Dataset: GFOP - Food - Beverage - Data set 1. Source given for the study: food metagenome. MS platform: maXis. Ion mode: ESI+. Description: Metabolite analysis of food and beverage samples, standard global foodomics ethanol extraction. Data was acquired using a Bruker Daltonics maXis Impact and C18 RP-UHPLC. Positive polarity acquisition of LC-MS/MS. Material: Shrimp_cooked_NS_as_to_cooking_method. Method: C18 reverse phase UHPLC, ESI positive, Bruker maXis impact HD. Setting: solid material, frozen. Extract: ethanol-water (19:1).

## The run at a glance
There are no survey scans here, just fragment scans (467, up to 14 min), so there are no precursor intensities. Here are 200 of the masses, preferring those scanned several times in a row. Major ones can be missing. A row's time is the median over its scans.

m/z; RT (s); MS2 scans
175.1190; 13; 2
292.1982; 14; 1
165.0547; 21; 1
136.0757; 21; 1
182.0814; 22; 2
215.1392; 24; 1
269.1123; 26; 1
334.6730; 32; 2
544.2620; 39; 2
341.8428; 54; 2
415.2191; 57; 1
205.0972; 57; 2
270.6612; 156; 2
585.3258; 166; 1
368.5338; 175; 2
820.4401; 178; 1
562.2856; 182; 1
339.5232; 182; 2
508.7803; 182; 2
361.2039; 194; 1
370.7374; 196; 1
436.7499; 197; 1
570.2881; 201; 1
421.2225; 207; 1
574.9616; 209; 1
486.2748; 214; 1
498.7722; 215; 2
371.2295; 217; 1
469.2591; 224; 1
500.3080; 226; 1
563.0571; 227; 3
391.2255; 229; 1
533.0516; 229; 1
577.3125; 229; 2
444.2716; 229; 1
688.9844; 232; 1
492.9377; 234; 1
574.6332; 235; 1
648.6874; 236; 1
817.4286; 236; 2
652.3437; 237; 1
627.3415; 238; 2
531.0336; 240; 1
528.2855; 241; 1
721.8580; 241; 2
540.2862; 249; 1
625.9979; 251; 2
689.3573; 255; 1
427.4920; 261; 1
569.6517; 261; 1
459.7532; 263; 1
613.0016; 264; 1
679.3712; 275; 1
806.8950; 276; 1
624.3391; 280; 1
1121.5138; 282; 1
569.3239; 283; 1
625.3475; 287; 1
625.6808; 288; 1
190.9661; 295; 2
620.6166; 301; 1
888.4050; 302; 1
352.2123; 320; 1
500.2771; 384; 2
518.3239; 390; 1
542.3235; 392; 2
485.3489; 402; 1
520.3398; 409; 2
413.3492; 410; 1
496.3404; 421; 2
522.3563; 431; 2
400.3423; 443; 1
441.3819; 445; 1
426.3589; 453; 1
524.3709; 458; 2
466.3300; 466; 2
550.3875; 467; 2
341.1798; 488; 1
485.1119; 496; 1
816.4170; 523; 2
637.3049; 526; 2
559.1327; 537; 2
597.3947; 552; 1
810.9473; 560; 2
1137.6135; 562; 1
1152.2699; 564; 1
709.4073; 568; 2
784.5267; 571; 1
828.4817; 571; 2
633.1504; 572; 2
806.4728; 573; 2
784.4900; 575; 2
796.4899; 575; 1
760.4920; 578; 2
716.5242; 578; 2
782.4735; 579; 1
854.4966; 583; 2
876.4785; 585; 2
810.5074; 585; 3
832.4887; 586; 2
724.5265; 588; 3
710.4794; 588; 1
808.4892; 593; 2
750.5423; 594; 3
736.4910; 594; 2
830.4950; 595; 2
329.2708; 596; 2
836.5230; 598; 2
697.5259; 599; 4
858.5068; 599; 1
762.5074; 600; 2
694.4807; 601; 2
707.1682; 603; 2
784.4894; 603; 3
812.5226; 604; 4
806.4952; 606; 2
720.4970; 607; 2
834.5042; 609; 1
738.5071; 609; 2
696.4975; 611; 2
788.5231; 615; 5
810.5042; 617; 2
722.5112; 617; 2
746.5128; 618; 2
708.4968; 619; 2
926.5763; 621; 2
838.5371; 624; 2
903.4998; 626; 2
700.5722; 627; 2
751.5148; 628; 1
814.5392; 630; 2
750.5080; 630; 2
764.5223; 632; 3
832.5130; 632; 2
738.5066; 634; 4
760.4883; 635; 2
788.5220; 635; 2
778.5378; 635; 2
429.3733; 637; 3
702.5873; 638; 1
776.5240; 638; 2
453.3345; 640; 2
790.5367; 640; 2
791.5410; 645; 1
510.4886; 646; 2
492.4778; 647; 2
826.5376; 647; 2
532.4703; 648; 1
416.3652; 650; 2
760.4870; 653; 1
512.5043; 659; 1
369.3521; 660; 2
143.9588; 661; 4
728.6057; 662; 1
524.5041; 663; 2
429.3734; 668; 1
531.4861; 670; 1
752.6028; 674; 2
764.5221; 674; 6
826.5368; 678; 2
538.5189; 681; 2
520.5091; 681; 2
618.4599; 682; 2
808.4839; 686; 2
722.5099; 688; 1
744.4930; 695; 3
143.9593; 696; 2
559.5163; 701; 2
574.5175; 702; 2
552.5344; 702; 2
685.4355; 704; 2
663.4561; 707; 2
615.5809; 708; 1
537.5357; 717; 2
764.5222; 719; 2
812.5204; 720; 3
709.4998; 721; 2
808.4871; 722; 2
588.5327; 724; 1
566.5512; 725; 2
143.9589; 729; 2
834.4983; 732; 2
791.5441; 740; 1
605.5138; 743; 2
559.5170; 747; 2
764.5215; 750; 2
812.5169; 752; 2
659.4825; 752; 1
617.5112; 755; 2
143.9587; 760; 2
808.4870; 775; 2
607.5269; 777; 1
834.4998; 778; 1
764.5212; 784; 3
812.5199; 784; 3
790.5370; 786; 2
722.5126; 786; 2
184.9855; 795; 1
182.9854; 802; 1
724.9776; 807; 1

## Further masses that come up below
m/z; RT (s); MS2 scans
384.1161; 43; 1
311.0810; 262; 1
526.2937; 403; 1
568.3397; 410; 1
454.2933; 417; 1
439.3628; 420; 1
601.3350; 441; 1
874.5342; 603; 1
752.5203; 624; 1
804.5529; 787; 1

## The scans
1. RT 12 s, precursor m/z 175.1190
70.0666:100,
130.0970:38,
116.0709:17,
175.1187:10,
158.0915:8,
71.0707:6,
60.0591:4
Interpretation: Precursor loses CH3NO to 130.0970. Fragment formulas: 130.0970 C5H12N3O+, 116.0709 C5H10NO2+. [M+H]+ of C6H14N4O2, probably Arginine, NC(N)=NCCCC(N)C(=O)O. Much of the strong signal is not assigned to this ion.

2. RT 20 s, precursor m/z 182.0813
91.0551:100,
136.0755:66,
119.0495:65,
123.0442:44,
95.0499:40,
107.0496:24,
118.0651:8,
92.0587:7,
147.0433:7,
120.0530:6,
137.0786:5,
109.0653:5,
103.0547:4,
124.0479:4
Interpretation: The precursor loses CH2O2 (formic acid (or H2O + CO)) to 136.0755. Marker ions: 136.0755 tyrosine immonium, 91.0551 benzyl/tropylium. Tyrosine, C9H11NO3, [M+H]+, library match (level 2). SMILES NC(Cc1ccc(O)cc1)C(=O)O

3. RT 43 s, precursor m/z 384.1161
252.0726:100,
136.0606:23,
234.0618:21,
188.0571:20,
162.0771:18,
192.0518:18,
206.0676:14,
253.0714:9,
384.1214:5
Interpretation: Fragment formulas: 188.0571 C8H6N5O+, 136.0606 C4H10NO4+. S-N6-succinyladenosine, C14H17N5O8, [M+H]+, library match (level 2). SMILES n1cnc2c(ncn2C2OC(CO)C(O)C2O)c1NC(CC(=O)O)C(=O)O No standard was run, so an isomer is possible.

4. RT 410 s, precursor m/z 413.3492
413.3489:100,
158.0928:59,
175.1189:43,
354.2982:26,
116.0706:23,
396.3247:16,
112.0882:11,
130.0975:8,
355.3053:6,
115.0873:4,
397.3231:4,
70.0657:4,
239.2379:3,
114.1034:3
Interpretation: Fragments: 396.3247 C22H42N3O3+, 175.1189 C6H15N4O2+, 158.0928 C6H12N3O2+, 116.0706 C5H10NO2+. C22H44N4O3, seen as [M+H]+. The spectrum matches C16:0 N-Acyl Arginine, CCCCCCCCCCCCCCCC(=O)NC(CCCN=C(N)N)C(=O)O (MSI level 2). Chain isomers are possible.

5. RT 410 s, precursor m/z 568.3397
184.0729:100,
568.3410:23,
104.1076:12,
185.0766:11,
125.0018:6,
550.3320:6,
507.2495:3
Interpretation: Assigned product ions: 550.3320 C30H49NO6P+, 184.0729 C5H15NO4P+, 104.1076 C5H14NO+. Fragments are those of a lysophosphatidylcholine. Mass fits LPC 22:6, C30H50NO7P, as [M+H]+. The chain is known only by its carbons and double bonds.

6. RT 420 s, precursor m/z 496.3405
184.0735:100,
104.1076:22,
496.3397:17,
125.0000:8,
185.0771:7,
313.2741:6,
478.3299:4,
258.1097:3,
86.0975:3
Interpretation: Peaks explained: 313.2741 C19H37O3+, 184.0735 C5H15NO4P+, 125.0000 C2H6O4P+, 104.1076 C5H14NO+. lysophosphatidylcholine; LPC 16:0; C24H50NO7P; [M+H]+. The spectrum gives chain length, not branching or attachment site.

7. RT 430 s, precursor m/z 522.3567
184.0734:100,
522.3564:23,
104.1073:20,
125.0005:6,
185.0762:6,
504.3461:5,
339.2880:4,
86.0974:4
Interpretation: Assigned product ions: 504.3461 C26H51NO6P+, 184.0734 C5H15NO4P+, 125.0005 C2H6O4P+, 104.1073 C5H14NO+. Fragments are those of a lysophosphatidylcholine. Mass fits LPC 18:1, C26H52NO7P, as [M+H]+.

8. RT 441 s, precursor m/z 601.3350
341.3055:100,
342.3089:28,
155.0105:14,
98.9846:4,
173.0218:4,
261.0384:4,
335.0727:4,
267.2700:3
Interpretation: Peaks explained: 341.3055 C21H41O3+, 155.0105 C3H8O5P+, 98.9846 H4O4P+. Likely the lipid LPI 18:0 (C27H53O12P, [M+H]+). Estimated probability 0.78.

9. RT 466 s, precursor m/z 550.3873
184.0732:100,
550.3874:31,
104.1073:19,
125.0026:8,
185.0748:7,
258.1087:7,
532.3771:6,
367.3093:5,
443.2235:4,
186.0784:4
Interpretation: Peaks explained: 532.3771 C28H55NO6P+, 184.0732 C5H15NO4P+, 104.1073 C5H14NO+. lysophosphatidylcholine; LPC 20:1; C28H56NO7P; [M+H]+. Double-bond position and branching are not determined.

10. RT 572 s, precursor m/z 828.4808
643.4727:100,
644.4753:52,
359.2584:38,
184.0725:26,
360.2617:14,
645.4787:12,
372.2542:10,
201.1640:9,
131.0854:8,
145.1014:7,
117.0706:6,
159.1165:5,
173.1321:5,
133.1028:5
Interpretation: Fragments: 372.2542 C23H34NO3+, 359.2584 C23H35O3+, 201.1640 C15H21+. Lipid: PS 40:10 (C46H70NO10P, [M+H]+).

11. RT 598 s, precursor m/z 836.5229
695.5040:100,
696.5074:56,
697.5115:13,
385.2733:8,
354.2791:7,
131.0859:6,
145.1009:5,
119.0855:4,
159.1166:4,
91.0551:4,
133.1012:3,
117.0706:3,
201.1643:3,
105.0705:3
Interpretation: Assigned ions: 145.1009 C11H13+, 131.0859 C10H11+, 119.0855 C9H11+. PE 44:12, C49H74NO8P, [M+H]+; phosphatidylethanolamine by its class-specific fragments.

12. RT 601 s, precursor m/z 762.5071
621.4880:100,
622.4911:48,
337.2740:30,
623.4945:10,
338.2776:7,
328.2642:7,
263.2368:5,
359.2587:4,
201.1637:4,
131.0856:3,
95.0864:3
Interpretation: Assigned ions: 337.2740 C21H37O3+, 328.2642 C22H34NO+, 263.2368 C18H31O+. Lipid: PE 38:7 (C43H72NO8P, [M+H]+).

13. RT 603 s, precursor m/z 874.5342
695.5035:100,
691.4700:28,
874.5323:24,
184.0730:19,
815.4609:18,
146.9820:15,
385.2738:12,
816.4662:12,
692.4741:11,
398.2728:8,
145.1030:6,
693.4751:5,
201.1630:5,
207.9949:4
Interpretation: Precursor loses C3H9N to 815.4609. Tentatively the lipid PC 42:11 (C50H78NO8P, [M+Na]+). A better scan would help confirm this. Estimated probability 0.59.

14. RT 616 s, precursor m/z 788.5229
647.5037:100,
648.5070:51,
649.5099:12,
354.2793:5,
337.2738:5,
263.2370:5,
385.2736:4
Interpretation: Assigned product ions: 354.2793 C24H36NO+, 337.2738 C21H37O3+, 263.2370 C18H31O+. phosphatidylethanolamine; PE 40:8; C45H74NO8P; [M+H]+.

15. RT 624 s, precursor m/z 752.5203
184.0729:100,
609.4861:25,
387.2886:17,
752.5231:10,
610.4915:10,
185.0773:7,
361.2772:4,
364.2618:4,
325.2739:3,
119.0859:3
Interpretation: Peaks explained: 609.4861 C33H70O7P+, 387.2886 C25H39O3+, 364.2618 C18H39NO4P+, 184.0729 C5H15NO4P+. Lipid: PC 34:5 (C42H74NO8P, [M+H]+). Only the total of carbons and double bonds is known.

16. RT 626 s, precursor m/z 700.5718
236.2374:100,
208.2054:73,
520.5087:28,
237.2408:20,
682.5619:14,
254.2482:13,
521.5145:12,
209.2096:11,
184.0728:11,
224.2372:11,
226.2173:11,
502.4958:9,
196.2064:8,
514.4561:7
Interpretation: Precursor loses H2O to 682.5619, C6H12O6 to 520.5087. Assigned ions: 682.5619 C40H76NO7+, 520.5087 C34H66NO2+, 236.2374 C16H30N+. Likely the lipid HexCer 34:1;O2 (C40H77NO8, [M+H]+). Estimated probability 0.85.

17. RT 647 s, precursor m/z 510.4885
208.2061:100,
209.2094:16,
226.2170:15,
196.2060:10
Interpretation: Fragment formulas: 226.2170 C14H28NO+, 208.2061 C14H26N+, 196.2060 C13H26N+. Likely the lipid Cer 32:1;O2 (C32H63NO3, [M+H]+). Estimated probability 0.75.

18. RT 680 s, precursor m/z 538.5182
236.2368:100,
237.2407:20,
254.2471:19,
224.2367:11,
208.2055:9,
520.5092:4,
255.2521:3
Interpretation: Fragments: 236.2368 C16H30N+, 224.2367 C15H30N+, 208.2055 C14H26N+. Tentatively the lipid Cer 34:1;O2 (C34H67NO3, [M+H]+). Estimated probability 0.70.

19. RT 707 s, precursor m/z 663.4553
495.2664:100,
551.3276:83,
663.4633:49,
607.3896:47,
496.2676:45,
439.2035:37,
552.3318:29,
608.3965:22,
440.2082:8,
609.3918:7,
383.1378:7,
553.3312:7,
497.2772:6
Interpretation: Losses: C4H8 (butene) to 607.3896. [M+H]+, C42H63O4P, CC(C)(C)c1ccc(OP(=O)(Oc2ccc(C(C)(C)C)cc2C(C)(C)C)Oc2ccc(C(C)(C)C)cc2C(C)(C)C)c(C(C)(C)C)c1, Tris(2,4-di-tert-butylphenyl)phosphate [level 2] Regioisomers cannot be ruled out by MS2.

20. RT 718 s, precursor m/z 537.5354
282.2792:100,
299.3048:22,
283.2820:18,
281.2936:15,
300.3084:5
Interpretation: Tentatively N-[2-(hexadecanoylamino)ethyl]hexadecanamide, CCCCCCCCCCCCCCCC(=O)NCCNC(=O)CCCCCCCCCCCCCCC or a related isomer (C34H68N2O2, [M+H]+). Estimated probability 0.68.

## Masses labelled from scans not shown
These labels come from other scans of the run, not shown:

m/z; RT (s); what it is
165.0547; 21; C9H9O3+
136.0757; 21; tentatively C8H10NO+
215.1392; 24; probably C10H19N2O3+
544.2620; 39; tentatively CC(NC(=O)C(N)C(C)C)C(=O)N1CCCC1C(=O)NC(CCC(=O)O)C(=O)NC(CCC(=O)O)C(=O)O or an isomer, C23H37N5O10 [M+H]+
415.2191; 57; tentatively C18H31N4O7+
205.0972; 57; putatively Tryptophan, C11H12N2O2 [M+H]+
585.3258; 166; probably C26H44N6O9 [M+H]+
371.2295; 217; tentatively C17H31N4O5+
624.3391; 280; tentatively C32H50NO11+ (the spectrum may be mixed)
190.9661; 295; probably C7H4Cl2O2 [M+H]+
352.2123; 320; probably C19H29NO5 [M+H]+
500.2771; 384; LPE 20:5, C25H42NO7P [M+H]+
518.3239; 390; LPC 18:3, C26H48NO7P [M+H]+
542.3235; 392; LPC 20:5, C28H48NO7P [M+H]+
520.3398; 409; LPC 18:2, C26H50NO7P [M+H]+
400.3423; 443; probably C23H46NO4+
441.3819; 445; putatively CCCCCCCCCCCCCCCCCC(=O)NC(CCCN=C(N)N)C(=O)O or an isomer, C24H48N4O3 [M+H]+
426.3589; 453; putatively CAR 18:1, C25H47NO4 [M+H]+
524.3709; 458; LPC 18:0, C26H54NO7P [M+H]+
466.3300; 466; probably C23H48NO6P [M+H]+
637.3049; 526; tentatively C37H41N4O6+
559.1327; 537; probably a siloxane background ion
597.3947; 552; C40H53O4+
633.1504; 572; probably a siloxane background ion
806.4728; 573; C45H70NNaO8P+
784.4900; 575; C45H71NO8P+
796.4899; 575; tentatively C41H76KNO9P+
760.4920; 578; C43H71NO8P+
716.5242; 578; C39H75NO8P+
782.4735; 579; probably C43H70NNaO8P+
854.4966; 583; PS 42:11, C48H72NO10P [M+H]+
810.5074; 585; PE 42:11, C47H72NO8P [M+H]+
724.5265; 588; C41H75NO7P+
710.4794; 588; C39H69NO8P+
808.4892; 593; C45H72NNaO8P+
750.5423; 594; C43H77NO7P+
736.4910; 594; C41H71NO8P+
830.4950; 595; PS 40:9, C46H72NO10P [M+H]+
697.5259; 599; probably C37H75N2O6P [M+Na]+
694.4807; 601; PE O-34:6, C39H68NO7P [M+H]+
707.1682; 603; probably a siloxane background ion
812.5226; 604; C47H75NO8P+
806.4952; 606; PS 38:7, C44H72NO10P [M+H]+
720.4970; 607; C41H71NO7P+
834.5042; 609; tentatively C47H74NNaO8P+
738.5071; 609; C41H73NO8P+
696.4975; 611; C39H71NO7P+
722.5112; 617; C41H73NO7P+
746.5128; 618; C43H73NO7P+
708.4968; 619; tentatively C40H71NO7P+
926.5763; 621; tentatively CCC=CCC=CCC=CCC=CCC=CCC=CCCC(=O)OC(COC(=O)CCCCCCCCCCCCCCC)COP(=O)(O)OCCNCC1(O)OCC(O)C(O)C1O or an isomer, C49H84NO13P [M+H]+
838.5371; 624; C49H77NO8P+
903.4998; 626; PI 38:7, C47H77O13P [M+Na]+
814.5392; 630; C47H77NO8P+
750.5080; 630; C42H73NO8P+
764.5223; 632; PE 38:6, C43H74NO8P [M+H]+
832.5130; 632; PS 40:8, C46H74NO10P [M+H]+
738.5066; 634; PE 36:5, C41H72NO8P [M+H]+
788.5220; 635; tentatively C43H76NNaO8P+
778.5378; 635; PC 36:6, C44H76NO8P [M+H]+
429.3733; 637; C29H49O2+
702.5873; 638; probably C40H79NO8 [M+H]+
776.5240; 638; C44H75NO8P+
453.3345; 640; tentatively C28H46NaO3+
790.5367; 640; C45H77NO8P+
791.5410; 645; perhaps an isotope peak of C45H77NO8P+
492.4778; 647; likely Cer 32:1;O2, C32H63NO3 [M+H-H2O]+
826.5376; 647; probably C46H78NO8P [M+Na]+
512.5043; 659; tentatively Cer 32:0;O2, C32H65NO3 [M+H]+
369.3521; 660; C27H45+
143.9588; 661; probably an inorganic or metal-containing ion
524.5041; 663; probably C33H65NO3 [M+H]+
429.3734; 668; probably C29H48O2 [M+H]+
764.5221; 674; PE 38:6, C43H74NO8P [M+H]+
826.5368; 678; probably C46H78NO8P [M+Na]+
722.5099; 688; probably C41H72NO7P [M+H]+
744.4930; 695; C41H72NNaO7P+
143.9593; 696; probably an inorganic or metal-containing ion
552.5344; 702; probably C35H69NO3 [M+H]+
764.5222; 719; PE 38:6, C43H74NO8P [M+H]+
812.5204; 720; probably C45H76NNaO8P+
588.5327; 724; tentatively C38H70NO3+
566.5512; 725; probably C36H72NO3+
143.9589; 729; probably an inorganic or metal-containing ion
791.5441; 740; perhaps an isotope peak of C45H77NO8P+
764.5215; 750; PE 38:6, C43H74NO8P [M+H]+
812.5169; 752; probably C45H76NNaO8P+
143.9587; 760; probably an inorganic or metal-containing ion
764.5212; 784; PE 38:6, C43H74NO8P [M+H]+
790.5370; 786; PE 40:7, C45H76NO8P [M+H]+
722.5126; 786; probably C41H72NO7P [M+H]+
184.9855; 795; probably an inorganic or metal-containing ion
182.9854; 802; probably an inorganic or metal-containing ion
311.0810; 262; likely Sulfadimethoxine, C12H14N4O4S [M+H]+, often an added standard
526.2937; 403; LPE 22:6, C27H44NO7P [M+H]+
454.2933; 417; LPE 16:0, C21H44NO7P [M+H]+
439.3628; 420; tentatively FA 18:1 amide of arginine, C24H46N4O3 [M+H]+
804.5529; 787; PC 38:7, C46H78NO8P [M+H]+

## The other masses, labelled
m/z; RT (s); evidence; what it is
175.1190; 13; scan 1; likely Arginine, C6H14N4O2 [M+H]+ (the spectrum may be mixed)
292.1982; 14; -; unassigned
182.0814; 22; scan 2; putatively Tyrosine, C9H11NO3 [M+H]+
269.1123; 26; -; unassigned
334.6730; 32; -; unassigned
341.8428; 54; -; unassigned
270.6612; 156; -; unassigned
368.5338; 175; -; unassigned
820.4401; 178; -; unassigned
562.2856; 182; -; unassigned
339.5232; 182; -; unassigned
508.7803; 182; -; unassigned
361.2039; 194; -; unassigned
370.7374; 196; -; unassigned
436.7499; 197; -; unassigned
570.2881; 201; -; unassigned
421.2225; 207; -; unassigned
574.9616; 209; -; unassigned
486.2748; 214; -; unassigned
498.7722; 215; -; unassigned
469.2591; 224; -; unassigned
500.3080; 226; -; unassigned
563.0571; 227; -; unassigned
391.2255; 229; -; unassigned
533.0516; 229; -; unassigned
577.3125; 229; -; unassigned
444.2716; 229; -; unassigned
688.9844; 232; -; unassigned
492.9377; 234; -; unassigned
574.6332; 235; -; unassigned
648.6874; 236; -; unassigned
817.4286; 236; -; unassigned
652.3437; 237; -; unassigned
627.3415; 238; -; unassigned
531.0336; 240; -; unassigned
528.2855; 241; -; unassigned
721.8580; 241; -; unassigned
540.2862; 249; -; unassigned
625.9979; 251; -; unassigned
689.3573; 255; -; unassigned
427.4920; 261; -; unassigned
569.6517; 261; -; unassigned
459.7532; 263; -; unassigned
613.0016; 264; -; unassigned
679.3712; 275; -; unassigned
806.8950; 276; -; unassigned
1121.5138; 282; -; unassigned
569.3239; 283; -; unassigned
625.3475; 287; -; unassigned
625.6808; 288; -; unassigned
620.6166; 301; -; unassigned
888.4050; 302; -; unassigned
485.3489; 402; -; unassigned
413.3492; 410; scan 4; putatively C16:0 N-Acyl Arginine or an isomer, C22H44N4O3 [M+H]+
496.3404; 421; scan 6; LPC 16:0, C24H50NO7P [M+H]+
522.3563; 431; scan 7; LPC 18:1, C26H52NO7P [M+H]+
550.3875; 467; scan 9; LPC 20:1, C28H56NO7P [M+H]+
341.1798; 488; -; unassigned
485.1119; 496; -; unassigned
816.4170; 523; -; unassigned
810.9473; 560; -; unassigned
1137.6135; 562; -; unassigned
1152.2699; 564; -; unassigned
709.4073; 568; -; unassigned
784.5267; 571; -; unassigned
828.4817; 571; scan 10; PS 40:10, C46H70NO10P [M+H]+
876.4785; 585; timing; probably [M+Na]+ of the molecule that gives 854.4966 (PS 42:11)
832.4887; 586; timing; probably [M+Na]+ of the molecule that gives 810.5074 (PE 42:11)
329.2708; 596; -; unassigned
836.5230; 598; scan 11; PE 44:12, C49H74NO8P [M+H]+
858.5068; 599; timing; probably [M+Na]+ of the molecule that gives 836.5230 (PE 44:12)
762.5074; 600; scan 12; PE 38:7, C43H72NO8P [M+H]+
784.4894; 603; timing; probably [M+Na]+ of the molecule that gives 762.5074 (PE 38:7)
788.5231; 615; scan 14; PE 40:8, C45H74NO8P [M+H]+
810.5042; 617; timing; probably [M+Na]+ of the molecule that gives 788.5231 (PE 40:8)
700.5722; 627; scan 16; likely HexCer 34:1;O2, C40H77NO8 [M+H]+
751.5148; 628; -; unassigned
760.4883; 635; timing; probably [M+Na]+ of the molecule that gives 738.5066 (PE 36:5)
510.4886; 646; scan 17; likely Cer 32:1;O2, C32H63NO3 [M+H]+
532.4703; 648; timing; probably [M+Na]+ of the molecule that gives 510.4886 (likely Cer 32:1;O2)
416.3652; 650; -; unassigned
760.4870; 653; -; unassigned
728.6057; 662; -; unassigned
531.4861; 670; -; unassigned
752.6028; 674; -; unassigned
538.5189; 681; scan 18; tentatively Cer 34:1;O2, C34H67NO3 [M+H]+
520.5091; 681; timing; probably [M+H-H2O]+ of the molecule that gives 538.5189 (tentatively Cer 34:1;O2)
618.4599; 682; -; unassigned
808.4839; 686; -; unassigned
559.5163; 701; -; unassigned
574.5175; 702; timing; probably [M+Na]+ of the molecule that gives 552.5344 (C35H69NO3)
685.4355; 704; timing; probably [M+Na]+ of the molecule that gives 663.4561 (putatively Tris(2,4-di-tert-butylphenyl)phosphate), usually a lab contaminant
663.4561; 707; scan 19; putatively Tris(2,4-di-tert-butylphenyl)phosphate, C42H63O4P [M+H]+, usually a lab contaminant
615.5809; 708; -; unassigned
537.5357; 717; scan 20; tentatively N-[2-(hexadecanoylamino)ethyl]hexadecanamide or an isomer, C34H68N2O2 [M+H]+, usually a lab contaminant
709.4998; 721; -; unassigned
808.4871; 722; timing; probably [M+2Na-H]+ of the molecule that gives 764.5222 (PE 38:6)
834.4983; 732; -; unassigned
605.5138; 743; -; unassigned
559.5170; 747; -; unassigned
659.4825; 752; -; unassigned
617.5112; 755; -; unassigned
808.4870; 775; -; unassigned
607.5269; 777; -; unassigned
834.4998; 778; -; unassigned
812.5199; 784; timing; probably [M+Na]+ of the molecule that gives 790.5370 (PE 40:7)
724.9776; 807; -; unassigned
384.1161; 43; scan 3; putatively S-N6-succinyladenosine, C14H17N5O8 [M+H]+
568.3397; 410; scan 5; LPC 22:6, C30H50NO7P [M+H]+
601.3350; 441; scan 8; likely LPI 18:0, C27H53O12P [M+H]+
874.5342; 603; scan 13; tentatively PC 42:11, C50H78NO8P [M+Na]+
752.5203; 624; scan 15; PC 34:5, C42H74NO8P [M+H]+

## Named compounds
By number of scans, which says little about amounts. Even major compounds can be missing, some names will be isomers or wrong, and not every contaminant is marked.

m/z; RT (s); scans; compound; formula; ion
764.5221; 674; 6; PE 38:6; C43H74NO8P; [M+H]+
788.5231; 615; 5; PE 40:8; C45H74NO8P; [M+H]+
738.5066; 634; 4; PE 36:5; C41H72NO8P; [M+H]+
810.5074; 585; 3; PE 42:11; C47H72NO8P; [M+H]+
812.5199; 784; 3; PE 40:7; C45H76NO8P; probably [M+Na]+
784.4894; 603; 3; PE 38:7; C43H72NO8P; probably [M+Na]+
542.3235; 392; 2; LPC 20:5; C28H48NO7P; [M+H]+
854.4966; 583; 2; PS 42:11; C48H72NO10P; [M+H]+
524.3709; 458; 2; LPC 18:0; C26H54NO7P; [M+H]+
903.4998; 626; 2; PI 38:7; C47H77O13P; [M+Na]+
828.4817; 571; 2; PS 40:10; C46H70NO10P; [M+H]+
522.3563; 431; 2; LPC 18:1; C26H52NO7P; [M+H]+
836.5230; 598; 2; PE 44:12; C49H74NO8P; [M+H]+
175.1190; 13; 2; likely Arginine (the spectrum may be mixed); C6H14N4O2; [M+H]+
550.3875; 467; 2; LPC 20:1; C28H56NO7P; [M+H]+
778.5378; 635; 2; PC 36:6; C44H76NO8P; [M+H]+
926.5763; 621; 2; tentatively CCC=CCC=CCC=CCC=CCC=CCC=CCCC(=O)OC(COC(=O)CCCCCCCCCCCCCCC)COP(=O)(O)OCCNCC1(O)OCC(O)C(O)C1O or an isomer; C49H84NO13P; [M+H]+
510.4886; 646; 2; likely Cer 32:1;O2; C32H63NO3; [M+H]+
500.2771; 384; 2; LPE 20:5; C25H42NO7P; [M+H]+
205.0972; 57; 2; putatively Tryptophan; C11H12N2O2; [M+H]+
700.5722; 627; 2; likely HexCer 34:1;O2; C40H77NO8; [M+H]+
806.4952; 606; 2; PS 38:7; C44H72NO10P; [M+H]+
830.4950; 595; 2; PS 40:9; C46H72NO10P; [M+H]+
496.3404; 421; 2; LPC 16:0; C24H50NO7P; [M+H]+
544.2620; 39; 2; tentatively CC(NC(=O)C(N)C(C)C)C(=O)N1CCCC1C(=O)NC(CCC(=O)O)C(=O)NC(CCC(=O)O)C(=O)O or an isomer; C23H37N5O10; [M+H]+
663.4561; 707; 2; putatively Tris(2,4-di-tert-butylphenyl)phosphate, usually a lab contaminant; C42H63O4P; [M+H]+
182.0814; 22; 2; putatively Tyrosine; C9H11NO3; [M+H]+
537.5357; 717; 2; tentatively N-[2-(hexadecanoylamino)ethyl]hexadecanamide or an isomer, usually a lab contaminant; C34H68N2O2; [M+H]+
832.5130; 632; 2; PS 40:8; C46H74NO10P; [M+H]+
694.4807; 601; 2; PE O-34:6; C39H68NO7P; [M+H]+
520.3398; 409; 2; LPC 18:2; C26H50NO7P; [M+H]+
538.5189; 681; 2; tentatively Cer 34:1;O2; C34H67NO3; [M+H]+
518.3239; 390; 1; LPC 18:3; C26H48NO7P; [M+H]+
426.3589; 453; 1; putatively CAR 18:1; C25H47NO4; [M+H]+
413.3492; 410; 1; putatively C16:0 N-Acyl Arginine or an isomer; C22H44N4O3; [M+H]+
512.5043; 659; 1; tentatively Cer 32:0;O2; C32H65NO3; [M+H]+
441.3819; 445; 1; putatively CCCCCCCCCCCCCCCCCC(=O)NC(CCCN=C(N)N)C(=O)O or an isomer; C24H48N4O3; [M+H]+
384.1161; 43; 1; putatively S-N6-succinyladenosine; C14H17N5O8; [M+H]+
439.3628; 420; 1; tentatively FA 18:1 amide of arginine; C24H46N4O3; [M+H]+
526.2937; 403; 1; LPE 22:6; C27H44NO7P; [M+H]+
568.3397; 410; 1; LPC 22:6; C30H50NO7P; [M+H]+
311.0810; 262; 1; likely Sulfadimethoxine, often an added standard; C12H14N4O4S; [M+H]+
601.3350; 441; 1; likely LPI 18:0; C27H53O12P; [M+H]+
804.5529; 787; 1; PC 38:7; C46H78NO8P; [M+H]+
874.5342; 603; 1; tentatively PC 42:11; C50H78NO8P; [M+Na]+
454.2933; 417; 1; LPE 16:0; C21H44NO7P; [M+H]+
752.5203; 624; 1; PC 34:5; C42H74NO8P; [M+H]+